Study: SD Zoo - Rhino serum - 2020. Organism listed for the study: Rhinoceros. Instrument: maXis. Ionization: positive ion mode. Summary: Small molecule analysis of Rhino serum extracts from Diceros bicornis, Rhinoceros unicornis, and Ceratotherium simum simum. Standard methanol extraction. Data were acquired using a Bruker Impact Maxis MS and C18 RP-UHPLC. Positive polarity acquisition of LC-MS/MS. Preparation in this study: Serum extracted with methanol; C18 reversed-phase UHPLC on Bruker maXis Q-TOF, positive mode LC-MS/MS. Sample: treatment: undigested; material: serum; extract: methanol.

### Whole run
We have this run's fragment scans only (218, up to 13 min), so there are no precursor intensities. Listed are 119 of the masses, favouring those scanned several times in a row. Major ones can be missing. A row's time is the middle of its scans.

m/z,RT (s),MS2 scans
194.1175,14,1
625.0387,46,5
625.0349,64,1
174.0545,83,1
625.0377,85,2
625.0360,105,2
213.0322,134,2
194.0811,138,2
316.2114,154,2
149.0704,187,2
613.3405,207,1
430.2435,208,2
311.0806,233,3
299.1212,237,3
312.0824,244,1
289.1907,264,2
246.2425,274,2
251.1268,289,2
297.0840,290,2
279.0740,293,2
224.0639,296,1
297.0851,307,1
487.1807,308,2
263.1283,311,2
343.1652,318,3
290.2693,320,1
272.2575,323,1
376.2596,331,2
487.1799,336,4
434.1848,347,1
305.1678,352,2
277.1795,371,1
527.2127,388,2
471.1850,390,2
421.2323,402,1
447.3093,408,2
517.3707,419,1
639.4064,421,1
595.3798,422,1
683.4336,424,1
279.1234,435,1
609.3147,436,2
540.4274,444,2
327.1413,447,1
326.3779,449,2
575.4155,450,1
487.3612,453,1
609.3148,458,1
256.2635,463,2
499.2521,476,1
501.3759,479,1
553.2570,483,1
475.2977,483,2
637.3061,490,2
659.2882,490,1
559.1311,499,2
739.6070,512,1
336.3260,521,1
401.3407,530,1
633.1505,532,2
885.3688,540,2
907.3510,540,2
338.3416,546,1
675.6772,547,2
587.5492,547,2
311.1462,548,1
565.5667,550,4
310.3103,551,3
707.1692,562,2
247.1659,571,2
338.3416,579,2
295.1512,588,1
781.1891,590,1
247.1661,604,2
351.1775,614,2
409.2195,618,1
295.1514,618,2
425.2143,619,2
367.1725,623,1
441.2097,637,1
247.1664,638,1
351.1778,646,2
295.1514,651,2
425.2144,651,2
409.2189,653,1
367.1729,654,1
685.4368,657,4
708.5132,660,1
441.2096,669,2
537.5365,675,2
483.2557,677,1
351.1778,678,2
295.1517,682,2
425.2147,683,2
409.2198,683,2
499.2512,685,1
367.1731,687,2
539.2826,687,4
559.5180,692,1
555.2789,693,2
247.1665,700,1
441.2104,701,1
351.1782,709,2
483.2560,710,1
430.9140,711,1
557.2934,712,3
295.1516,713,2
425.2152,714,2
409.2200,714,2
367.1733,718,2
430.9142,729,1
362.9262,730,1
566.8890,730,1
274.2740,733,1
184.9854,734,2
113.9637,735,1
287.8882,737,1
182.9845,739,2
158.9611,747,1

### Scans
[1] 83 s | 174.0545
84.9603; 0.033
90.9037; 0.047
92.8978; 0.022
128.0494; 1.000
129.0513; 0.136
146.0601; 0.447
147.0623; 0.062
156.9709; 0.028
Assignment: [M+H]+ of C10H7NO2; best candidate, uncertain: 2-quinolinecarboxylic acid, O=C(O)c1ccc2ccccc2n1.
Annotated peaks: 146.0601 C9H8NO+ (CO lost); 128.0494 C9H6N+ (CH2O2 lost)
Ranked candidates for C10H7NO2 [M+H]+: 2-quinolinecarboxylic acid, O=C(O)c1ccc2ccccc2n1, p=64%; something else, p=36%

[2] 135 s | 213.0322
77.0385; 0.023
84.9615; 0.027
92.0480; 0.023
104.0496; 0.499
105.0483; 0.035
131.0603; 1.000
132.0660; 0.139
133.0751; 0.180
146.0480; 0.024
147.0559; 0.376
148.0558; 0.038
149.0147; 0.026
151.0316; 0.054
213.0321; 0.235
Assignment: C8H9N2O3S+; most likely C8H8N2O3S as [M+H]+. No structure assigned.
Annotated peaks: 213.0321 precursor; 151.0316 C7H7N2S+ (CH2O3 lost); 147.0559 C8H7N2O+ (H2O2S lost); 133.0751 C8H9N2+ (SO3 lost); 131.0603 C8H7N2+ (H2O3S lost); 104.0496 C7H6N+
Ranked candidates for C8H8N2O3S [M+H]+: 6-methyl-1H-benzimidazole-2-sulfonic acid, Cc1ccc2nc(S(=O)(=O)O)[nH]c2c1, p=21%; 4-methyl-1H-benzimidazole-2-sulfonic acid, Cc1cccc2[nH]c(S(=O)(=O)O)nc12, p=7%; something else, p=72%

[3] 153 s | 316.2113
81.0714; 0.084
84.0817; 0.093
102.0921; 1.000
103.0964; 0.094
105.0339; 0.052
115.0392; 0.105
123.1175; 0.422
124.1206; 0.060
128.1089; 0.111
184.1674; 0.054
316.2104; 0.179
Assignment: C16H30NO5+; most likely C16H29NO5 as [M+H]+. No structure assigned.
Annotated peaks: 316.2104 precursor; 123.1175 C9H15+; 115.0392 C5H7O3+; 105.0339 C7H5O+; 102.0921 C5H12NO+; 84.0817 C5H10N+
Ranked candidates for C16H29NO5 [M+H]+: COC(=O)CCC(=O)OCCN1C(C)(C)CC(O)CC1(C)C, p=11%; CC1(C)CC(OC(=O)CCCC(=O)O)CC(C)(C)N1CCO (in silico), p=3%; COC(=O)CCC(=O)OC1CC(C)(C)N(CCO)C(C)(C)C1 (in silico), p=3%; something else, p=83%

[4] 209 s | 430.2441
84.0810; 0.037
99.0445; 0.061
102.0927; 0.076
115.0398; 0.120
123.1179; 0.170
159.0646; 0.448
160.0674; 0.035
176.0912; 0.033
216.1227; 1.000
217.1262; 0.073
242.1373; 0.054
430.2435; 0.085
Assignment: [M+H]+ of C21H35NO8, probably COC(=O)CCC(=O)OCCN1C(C)(C)CC(OC(=O)CCC(=O)OC)CC1(C)C.
Annotated peaks: 430.2435 precursor; 242.1373 C12H20NO4+; 216.1227 C10H18NO4+; 159.0646 C7H11O4+; 123.1179 C9H15+; 115.0398 C5H7O3+; 99.0445 C5H7O2+
Ranked candidates for C21H35NO8 [M+H]+: COC(=O)CCC(=O)OCCN1C(C)(C)CC(OC(=O)CCC(=O)OC)CC1(C)C, p=78%; something else, p=22%

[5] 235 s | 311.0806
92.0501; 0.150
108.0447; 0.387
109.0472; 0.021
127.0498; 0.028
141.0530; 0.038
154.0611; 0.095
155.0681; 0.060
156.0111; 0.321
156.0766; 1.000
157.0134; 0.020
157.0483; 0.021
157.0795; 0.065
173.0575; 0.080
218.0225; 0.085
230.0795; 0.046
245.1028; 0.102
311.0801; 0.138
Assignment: [M+H]+ of C12H14N4O4S, probably Sulfadimethoxine, COc1cc(NS(=O)(=O)c2ccc(N)cc2)nc(OC)n1.
Annotated peaks: 311.0801 precursor; 245.1028 C12H13N4O2+ (H2O2S lost); 218.0225 C6H8N3O4S+ (C6H7N lost); 156.0766 C6H10N3O2+; 156.0111 C6H6NO2S+; 154.0611 C6H8N3O2+; 108.0447 C6H6NO+; 92.0501 C6H6N+
Ranked candidates for C12H14N4O4S [M+H]+: Sulfadimethoxine, COc1cc(NS(=O)(=O)c2ccc(N)cc2)nc(OC)n1, p=79%; sulphamoprine, COc1cc(OC)nc(NS(=O)(=O)c2ccc(N)cc2)n1, p=9%; Sulfadoxine, COc1ncnc(NS(=O)(=O)c2ccc(N)cc2)c1OC, p=5%; something else, p=7%

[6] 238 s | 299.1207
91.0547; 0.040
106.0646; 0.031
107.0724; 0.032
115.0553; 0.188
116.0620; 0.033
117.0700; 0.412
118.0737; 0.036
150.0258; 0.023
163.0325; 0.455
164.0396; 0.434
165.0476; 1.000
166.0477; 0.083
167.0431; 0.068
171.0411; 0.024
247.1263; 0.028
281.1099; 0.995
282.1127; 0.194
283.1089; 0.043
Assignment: [M+H]+ of C17H18N2OS; best candidate, uncertain: Cc1ccc2nc(SCC(C)(O)c3ccccc3)[nH]c2c1. Likely class: Benzimidazoles.
Annotated peaks: 281.1099 C17H17N2S+ (H2O lost); 165.0476 C8H9N2S+; 164.0396 C8H8N2S+•; 163.0325 C8H7N2S+; 117.0700 C9H9+; 115.0553 C9H7+
Ranked candidates for C17H18N2OS [M+H]+: Cc1ccc2nc(SCC(C)(O)c3ccccc3)[nH]c2c1, p=64%; something else, p=36%

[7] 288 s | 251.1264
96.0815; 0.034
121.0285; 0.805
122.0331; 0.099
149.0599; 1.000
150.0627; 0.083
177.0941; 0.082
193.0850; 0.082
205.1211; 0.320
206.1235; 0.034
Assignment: C14H19O4+; most likely C14H18O4 as [M+H]+. No structure assigned.
Annotated peaks: 205.1211 C13H17O2+ (CH2O2 lost); 193.0850 C11H13O3+ (C3H6O lost); 149.0599 C9H9O2+; 121.0285 C7H5O2+

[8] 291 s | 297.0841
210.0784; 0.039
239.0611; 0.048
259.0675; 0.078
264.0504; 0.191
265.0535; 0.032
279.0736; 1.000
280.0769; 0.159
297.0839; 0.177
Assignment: Flunixin, C14H11F3N2O2, [M+H]+, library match (level 2). SMILES Cc1c(Nc2ncccc2C(=O)O)cccc1C(F)(F)F.
Annotated peaks: 297.0839 precursor; 279.0736 C14H10F3N2O+ (H2O lost); 264.0504 C13H7F3N2O+•

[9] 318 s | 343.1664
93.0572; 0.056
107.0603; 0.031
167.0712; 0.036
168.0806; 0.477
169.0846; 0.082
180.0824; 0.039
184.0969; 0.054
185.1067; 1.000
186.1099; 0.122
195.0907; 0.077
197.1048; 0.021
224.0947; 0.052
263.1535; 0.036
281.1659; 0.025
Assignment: C19H23N2O4+; most likely C19H22N2O4 as [M+H]+. No structure assigned.
Annotated peaks: 195.0907 C13H11N2+; 185.1067 C12H13N2+; 184.0969 C9H14NO3+; 168.0806 C12H10N+
Ranked candidates for C19H22N2O4 [M+H]+: CCCCC(O)(C(=O)O)C(=O)N(c1ccccc1)c1ccccc1N (in silico), p=15%; 2-[anilino(phenyl)carbamoyl]-2-hydroxyhexanoic acid, CCCCC(O)(C(=O)O)C(=O)N(Nc1ccccc1)c1ccccc1, p=4%; something else, p=81%

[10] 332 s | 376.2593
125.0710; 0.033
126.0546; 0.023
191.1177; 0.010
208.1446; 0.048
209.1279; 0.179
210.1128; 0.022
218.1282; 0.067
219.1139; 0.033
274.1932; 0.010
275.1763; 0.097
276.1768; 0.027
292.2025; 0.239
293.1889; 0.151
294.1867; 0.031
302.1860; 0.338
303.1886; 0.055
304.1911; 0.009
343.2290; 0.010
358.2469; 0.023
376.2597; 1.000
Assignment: [M+H]+ of C21H33N3O3, probably CC(C)(C)C(=O)Nc1cc(NC(=O)C(C)(C)C)cc(NC(=O)C(C)(C)C)c1.
Annotated peaks: 376.2597 precursor; 358.2469 C21H32N3O2+ (H2O lost); 302.1860 C17H24N3O2+ (C4H10O lost); 294.1867 C20H24NO+; 292.2025 C16H26N3O2+ (C5H8O lost); 275.1763 C16H23N2O2+; 219.1139 C12H15N2O2+; 218.1282 C12H16N3O+; 210.1128 C11H16NO3+; 209.1279 C11H17N2O2+; 208.1446 C11H18N3O+; 126.0546 C6H8NO2+; 125.0710 C6H9N2O+
Ranked candidates for C21H33N3O3 [M+H]+: CC(C)(C)C(=O)Nc1cc(NC(=O)C(C)(C)C)cc(NC(=O)C(C)(C)C)c1, p=71%; something else, p=29%

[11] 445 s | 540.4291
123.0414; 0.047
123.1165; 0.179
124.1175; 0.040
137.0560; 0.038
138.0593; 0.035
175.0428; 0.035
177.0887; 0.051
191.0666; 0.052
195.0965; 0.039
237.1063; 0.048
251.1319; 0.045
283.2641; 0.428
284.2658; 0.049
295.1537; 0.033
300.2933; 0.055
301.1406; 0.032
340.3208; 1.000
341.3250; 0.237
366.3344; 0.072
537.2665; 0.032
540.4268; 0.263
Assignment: C31H58NO6+; most likely C31H57NO6 as [M+H]+. No structure assigned. Likely class: Fatty Acyls.
Annotated peaks: 540.4268 precursor; 340.3208 C21H42NO2+; 283.2641 C18H35O2+; 123.1165 C9H15+
Ranked candidates for C31H57NO6 [M+H]+: CCCCCCCCCCCCCCCC(=O)OCCN1C(C)(C)CC(OC(=O)CCC(=O)O)CC1(C)C (in silico), p=23%; something else, p=77%

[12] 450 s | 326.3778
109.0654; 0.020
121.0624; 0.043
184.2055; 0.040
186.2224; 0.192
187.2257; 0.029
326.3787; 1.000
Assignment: Tentatively Didecyl-dimethylammonium, CCCCCCCCCC[N+](C)(C)CCCCCCCCCC or a related isomer (C22H48N, [M]+). Likely class: Organonitrogen compounds.
Annotated peaks: 326.3787 precursor; 186.2224 C12H28N+; 184.2055 C12H26N+

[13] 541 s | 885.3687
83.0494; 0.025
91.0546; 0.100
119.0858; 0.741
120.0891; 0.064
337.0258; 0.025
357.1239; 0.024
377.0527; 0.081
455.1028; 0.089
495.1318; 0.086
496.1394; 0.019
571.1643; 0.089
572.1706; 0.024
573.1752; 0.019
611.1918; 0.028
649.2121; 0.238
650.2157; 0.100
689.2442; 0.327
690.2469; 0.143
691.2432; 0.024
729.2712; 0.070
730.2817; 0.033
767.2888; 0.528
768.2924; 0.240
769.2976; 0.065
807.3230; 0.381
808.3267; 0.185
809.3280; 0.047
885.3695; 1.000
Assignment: [M+H]+ of C53H58O8P2; best candidate, uncertain: CC(C)(c1ccccc1)c1ccc(OP2(=O)OCC3(CO2)COP(=O)(Oc2ccc(C(C)(C)c4ccccc4)cc2C(C)(C)c2ccccc2)OC3)c(C(C)(C)c2ccccc2)c1.
Annotated peaks: 885.3695 precursor; 807.3230 C47H53O8P2+ (C6H6 lost); 729.2712 C41H47O8P2+; 495.1318 C23H29O8P2+; 119.0858 C9H11+; 91.0546 C7H7+
Ranked candidates for C53H58O8P2 [M+H]+: CC(C)(c1ccccc1)c1ccc(OP2(=O)OCC3(CO2)COP(=O)(Oc2ccc(C(C)(C)c4ccccc4)cc2C(C)(C)c2ccccc2)OC3)c(C(C)(C)c2ccccc2)c1, p=55%; something else, p=45%

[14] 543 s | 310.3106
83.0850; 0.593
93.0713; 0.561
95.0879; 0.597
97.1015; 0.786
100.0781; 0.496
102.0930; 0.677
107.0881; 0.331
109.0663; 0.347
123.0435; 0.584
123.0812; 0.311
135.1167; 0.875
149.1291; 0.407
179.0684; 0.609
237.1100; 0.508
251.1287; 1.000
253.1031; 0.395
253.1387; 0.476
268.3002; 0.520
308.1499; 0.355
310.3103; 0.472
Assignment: C20H40NO+; most likely C20H39NO as [M+H]+. No structure assigned. Some main peaks are unassigned, so the spectrum may be mixed.

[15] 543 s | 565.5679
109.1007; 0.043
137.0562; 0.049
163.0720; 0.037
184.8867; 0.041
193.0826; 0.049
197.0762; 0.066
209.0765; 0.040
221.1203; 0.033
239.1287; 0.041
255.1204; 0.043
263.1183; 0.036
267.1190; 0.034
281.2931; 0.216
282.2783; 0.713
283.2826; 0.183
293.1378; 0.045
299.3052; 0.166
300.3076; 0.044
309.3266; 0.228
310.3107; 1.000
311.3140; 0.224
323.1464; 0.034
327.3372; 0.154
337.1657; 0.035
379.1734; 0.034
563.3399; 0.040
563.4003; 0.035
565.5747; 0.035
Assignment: [M+H]+ of C36H72N2O2; probably N-[2-(hexadecanoylamino)ethyl]octadecanamide, CCCCCCCCCCCCCCCCCC(=O)NCCNC(=O)CCCCCCCCCCCCCCC or a near isomer. A better scan would help confirm this.
Annotated peaks: 327.3372 C20H43N2O+; 310.3107 C20H40NO+; 309.3266 C20H41N2+; 299.3052 C18H39N2O+; 282.2783 C18H36NO+; 109.1007 C8H13+

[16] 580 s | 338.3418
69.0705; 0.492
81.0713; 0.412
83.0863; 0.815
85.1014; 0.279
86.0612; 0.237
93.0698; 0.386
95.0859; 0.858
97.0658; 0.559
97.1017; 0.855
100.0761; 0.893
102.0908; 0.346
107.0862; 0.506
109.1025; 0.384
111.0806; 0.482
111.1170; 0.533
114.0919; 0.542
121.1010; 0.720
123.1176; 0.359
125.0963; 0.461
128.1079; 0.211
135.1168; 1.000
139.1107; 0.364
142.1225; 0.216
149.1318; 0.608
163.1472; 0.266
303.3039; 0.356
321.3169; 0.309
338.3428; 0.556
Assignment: C22H44NO+; most likely C22H43NO as [M+H]+. No structure assigned. Likely class: Fatty Acyls.
Annotated peaks: 338.3428 precursor; 321.3169 C22H41O+ (NH3 lost); 303.3039 C22H39+ (H2O + NH3 lost); 163.1472 C12H19+; 149.1318 C11H17+; 142.1225 C8H16NO+; 135.1168 C10H15+; 128.1079 C7H14NO+; 125.0963 C8H13O+; 123.1176 C9H15+; 121.1010 C9H13+; 114.0919 C6H12NO+; 111.1170 C8H15+; 111.0806 C7H11O+; 107.0862 C8H11+; 102.0908 C5H12NO+; 100.0761 C5H10NO+; 97.1017 C7H13+; 97.0658 C6H9O+; 95.0859 C7H11+; 93.0698 C7H9+; 86.0612 C4H8NO+; 85.1014 C6H13+; 83.0863 C6H11+; 69.0705 C5H9+

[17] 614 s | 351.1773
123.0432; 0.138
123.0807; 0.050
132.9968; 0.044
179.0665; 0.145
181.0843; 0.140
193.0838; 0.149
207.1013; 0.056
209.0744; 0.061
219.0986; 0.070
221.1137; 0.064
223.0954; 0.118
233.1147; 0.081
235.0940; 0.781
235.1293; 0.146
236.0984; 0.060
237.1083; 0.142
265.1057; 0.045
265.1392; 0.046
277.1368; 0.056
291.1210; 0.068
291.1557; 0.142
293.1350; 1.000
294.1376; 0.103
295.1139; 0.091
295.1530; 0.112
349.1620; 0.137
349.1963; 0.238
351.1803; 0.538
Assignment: C17H28NaO6+; most likely C17H28O6 as [M+Na]+. No structure assigned.
Annotated peaks: 351.1803 precursor; 295.1139 C13H20NaO6+ (C4H8 lost); 293.1350 C14H22NaO5+ (C3H6O lost); 291.1557 C15H24NaO4+ (C2H4O2 lost); 291.1210 C14H20NaO5+ (C3H8O lost); 235.1293 C12H20NaO3+; 235.0940 C11H16NaO4+; 233.1147 C12H18NaO3+; 221.1137 C11H18NaO3+; 219.0986 C11H16NaO3+; 207.1013 C12H15O3+; 193.0838 C9H14NaO3+; 181.0843 C8H14NaO3+; 123.0807 C8H11O+

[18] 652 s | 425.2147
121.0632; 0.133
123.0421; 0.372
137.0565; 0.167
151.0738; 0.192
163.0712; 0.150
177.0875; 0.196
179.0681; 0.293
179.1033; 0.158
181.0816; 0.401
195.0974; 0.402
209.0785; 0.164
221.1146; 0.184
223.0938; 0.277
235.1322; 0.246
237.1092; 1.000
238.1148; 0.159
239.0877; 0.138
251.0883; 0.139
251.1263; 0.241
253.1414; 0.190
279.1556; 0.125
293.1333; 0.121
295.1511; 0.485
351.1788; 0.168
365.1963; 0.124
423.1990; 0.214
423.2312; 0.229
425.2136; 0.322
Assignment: C20H34NaO8+; most likely C20H34O8 as [M+Na]+. No structure assigned.
Annotated peaks: 425.2136 precursor; 295.1511 C14H24NaO5+; 279.1556 C14H24NaO4+; 253.1414 C12H22NaO4+; 251.0883 C11H16NaO5+; 239.0877 C10H16NaO5+; 223.0938 C10H16NaO4+; 221.1146 C11H18NaO3+; 209.0785 C9H14NaO4+; 179.1033 C9H16NaO2+; 179.0681 C8H12NaO3+; 151.0738 C7H12NaO2+; 137.0565 C6H10NaO2+; 121.0632 C6H10NaO+

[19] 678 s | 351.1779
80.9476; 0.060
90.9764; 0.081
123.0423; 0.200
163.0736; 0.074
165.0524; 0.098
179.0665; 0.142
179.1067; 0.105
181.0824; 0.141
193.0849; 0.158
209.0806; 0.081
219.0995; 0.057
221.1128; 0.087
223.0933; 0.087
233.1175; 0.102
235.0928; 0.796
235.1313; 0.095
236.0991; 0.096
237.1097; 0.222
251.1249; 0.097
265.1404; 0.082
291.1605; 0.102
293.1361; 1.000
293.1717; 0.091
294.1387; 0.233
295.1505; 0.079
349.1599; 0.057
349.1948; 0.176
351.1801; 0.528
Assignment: C17H28NaO6+; most likely C17H28O6 as [M+Na]+. No structure assigned.
Annotated peaks: 351.1801 precursor; 295.1505 C14H24NaO5+ (C3H4O lost); 293.1717 C15H26NaO4+ (C2H2O2 lost); 293.1361 C14H22NaO5+ (C3H6O lost); 291.1605 C17H23O4+; 265.1404 C13H22NaO4+ (C4H6O2 lost); 251.1249 C12H20NaO4+; 235.1313 C12H20NaO3+; 235.0928 C11H16NaO4+; 233.1175 C14H17O3+; 223.0933 C10H16NaO4+; 219.0995 C11H16NaO3+; 209.0806 C11H13O4+; 181.0824 C8H14NaO3+; 179.1067 C11H15O2+; 165.0524 C7H10NaO3+; 163.0736 C8H12NaO2+

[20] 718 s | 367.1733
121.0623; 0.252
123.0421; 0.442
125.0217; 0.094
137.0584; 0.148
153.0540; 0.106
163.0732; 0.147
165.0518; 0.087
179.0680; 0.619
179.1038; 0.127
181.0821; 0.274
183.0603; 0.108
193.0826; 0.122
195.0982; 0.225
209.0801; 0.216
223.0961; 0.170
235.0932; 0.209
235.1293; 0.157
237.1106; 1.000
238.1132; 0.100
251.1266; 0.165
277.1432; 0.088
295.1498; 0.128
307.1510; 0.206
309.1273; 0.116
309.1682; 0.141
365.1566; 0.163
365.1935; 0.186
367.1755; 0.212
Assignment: C17H28NaO7+; most likely C17H28O7 as [M+Na]+. No structure assigned. A better scan would help confirm this.
Annotated peaks: 367.1755 precursor; 307.1510 C15H24NaO5+ (C2H4O2 lost); 295.1498 C14H24NaO5+ (C3H4O2 lost); 277.1432 C16H21O4+; 235.1293 C12H20NaO3+; 235.0932 C11H16NaO4+; 223.0961 C12H15O4+; 209.0801 C11H13O4+; 195.0982 C9H16NaO3+; 193.0826 C9H14NaO3+; 179.1038 C9H16NaO2+; 179.0680 C8H12NaO3+; 165.0518 C7H10NaO3+; 163.0732 C8H12NaO2+; 153.0540 C8H9O3+; 137.0584 C6H10NaO2+; 125.0217 C4H6NaO3+; 121.0623 C6H10NaO+

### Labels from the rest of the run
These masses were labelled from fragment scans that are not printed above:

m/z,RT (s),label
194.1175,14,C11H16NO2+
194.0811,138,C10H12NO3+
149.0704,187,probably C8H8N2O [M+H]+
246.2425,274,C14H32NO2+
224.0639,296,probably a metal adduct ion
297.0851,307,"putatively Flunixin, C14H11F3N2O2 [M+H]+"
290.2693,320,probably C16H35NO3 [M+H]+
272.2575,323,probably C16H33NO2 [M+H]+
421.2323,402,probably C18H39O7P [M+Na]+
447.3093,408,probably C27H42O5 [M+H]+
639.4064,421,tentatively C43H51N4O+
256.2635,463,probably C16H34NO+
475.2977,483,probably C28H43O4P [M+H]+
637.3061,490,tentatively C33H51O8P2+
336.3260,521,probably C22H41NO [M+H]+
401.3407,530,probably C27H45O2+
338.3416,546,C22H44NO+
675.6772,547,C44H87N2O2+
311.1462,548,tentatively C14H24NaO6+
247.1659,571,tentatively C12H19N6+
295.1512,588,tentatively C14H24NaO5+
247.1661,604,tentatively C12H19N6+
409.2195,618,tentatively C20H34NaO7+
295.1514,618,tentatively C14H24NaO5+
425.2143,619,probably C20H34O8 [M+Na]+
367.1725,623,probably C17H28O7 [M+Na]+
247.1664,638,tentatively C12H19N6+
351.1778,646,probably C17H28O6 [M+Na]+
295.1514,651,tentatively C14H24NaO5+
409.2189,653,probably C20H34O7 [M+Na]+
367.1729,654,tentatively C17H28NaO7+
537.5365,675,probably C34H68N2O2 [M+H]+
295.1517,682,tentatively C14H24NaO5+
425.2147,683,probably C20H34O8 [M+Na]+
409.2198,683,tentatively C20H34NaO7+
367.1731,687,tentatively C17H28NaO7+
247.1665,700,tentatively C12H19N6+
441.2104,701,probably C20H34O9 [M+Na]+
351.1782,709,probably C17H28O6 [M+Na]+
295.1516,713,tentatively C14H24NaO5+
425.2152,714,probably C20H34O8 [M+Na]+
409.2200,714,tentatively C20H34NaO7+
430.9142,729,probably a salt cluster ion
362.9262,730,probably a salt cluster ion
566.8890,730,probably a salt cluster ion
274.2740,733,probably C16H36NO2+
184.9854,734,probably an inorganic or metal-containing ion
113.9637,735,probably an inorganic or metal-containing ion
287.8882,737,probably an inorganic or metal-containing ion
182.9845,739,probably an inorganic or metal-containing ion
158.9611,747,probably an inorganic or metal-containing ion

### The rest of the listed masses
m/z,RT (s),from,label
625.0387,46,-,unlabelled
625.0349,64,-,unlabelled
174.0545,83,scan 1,"tentatively 2-quinolinecarboxylic acid, C10H7NO2 [M+H]+"
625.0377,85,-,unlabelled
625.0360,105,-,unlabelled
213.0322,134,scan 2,probably C8H8N2O3S [M+H]+
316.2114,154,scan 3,probably C16H29NO5 [M+H]+
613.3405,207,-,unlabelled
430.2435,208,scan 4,"likely COC(=O)CCC(=O)OCCN1C(C)(C)CC(OC(=O)CCC(=O)OC)CC1(C)C, C21H35NO8 [M+H]+, usually a lab contaminant"
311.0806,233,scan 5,"likely Sulfadimethoxine, C12H14N4O4S [M+H]+, often an added standard"
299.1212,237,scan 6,"tentatively Cc1ccc2nc(SCC(C)(O)c3ccccc3)[nH]c2c1, C17H18N2OS [M+H]+"
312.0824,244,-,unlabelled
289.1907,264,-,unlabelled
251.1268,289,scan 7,probably C14H18O4 [M+H]+
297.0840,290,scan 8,"putatively Flunixin, C14H11F3N2O2 [M+H]+"
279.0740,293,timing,probably [M+H-H2O]+ of the molecule that gives 297.0840 (putatively Flunixin)
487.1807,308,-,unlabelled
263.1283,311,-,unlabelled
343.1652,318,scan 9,probably C19H22N2O4 [M+H]+
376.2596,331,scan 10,"likely CC(C)(C)C(=O)Nc1cc(NC(=O)C(C)(C)C)cc(NC(=O)C(C)(C)C)c1, C21H33N3O3 [M+H]+, usually a lab contaminant"
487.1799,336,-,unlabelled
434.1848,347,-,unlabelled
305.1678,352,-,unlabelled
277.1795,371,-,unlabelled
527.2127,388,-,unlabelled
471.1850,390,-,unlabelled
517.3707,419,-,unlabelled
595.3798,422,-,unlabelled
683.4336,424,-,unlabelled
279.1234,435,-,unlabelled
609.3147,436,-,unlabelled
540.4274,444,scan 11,probably C31H57NO6 [M+H]+
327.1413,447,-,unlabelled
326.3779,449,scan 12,"tentatively Didecyl-dimethylammonium or an isomer, C22H48N [M]+, usually a lab contaminant"
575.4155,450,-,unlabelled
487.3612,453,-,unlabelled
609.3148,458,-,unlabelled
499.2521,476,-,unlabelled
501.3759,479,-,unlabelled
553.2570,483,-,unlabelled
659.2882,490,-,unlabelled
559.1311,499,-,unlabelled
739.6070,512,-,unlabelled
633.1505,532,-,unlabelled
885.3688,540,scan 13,"tentatively CC(C)(c1ccccc1)c1ccc(OP2(=O)OCC3(CO2)COP(=O)(Oc2ccc(C(C)(C)c4ccccc4)cc2C(C)(C)c2ccccc2)OC3)c(C(C)(C)c2ccccc2)c1, C53H58O8P2 [M+H]+, usually a lab contaminant"
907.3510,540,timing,"probably [M+Na]+ of the molecule that gives 885.3688 (C53H58O8P2), usually a lab contaminant"
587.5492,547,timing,"probably [M+Na]+ of the molecule that gives 565.5667 (likely N-[2-(hexadecanoylamino)ethyl]octadecanamide or an isomer), usually a lab contaminant"
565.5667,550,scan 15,"likely N-[2-(hexadecanoylamino)ethyl]octadecanamide or an isomer, C36H72N2O2 [M+H]+, usually a lab contaminant"
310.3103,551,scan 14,probably C20H39NO [M+H]+ (the spectrum may be mixed)
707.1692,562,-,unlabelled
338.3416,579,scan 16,probably C22H43NO [M+H]+
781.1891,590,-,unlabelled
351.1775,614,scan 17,probably C17H28O6 [M+Na]+
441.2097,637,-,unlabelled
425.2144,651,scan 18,probably C20H34O8 [M+Na]+
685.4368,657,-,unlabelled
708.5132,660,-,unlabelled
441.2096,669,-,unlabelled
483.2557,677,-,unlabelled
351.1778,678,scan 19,probably C17H28O6 [M+Na]+
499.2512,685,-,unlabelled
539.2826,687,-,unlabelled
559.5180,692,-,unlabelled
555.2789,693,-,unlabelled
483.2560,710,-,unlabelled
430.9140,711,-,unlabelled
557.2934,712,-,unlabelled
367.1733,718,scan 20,probably C17H28O7 [M+Na]+

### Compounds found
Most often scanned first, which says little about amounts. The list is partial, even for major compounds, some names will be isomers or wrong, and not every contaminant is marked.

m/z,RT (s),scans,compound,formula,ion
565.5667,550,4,"likely N-[2-(hexadecanoylamino)ethyl]octadecanamide or an isomer, usually a lab contaminant",C36H72N2O2,[M+H]+
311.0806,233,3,"likely Sulfadimethoxine, often an added standard",C12H14N4O4S,[M+H]+
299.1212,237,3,tentatively Cc1ccc2nc(SCC(C)(O)c3ccccc3)[nH]c2c1,C17H18N2OS,[M+H]+
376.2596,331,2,"likely CC(C)(C)C(=O)Nc1cc(NC(=O)C(C)(C)C)cc(NC(=O)C(C)(C)C)c1, usually a lab contaminant",C21H33N3O3,[M+H]+
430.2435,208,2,"likely COC(=O)CCC(=O)OCCN1C(C)(C)CC(OC(=O)CCC(=O)OC)CC1(C)C, usually a lab contaminant",C21H35NO8,[M+H]+
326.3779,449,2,"tentatively Didecyl-dimethylammonium or an isomer, usually a lab contaminant",C22H48N,[M]+
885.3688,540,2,"tentatively CC(C)(c1ccccc1)c1ccc(OP2(=O)OCC3(CO2)COP(=O)(Oc2ccc(C(C)(C)c4ccccc4)cc2C(C)(C)c2ccccc2)OC3)c(C(C)(C)c2ccccc2)c1, usually a lab contaminant",C53H58O8P2,[M+H]+
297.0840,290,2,putatively Flunixin,C14H11F3N2O2,[M+H]+
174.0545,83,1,tentatively 2-quinolinecarboxylic acid,C10H7NO2,[M+H]+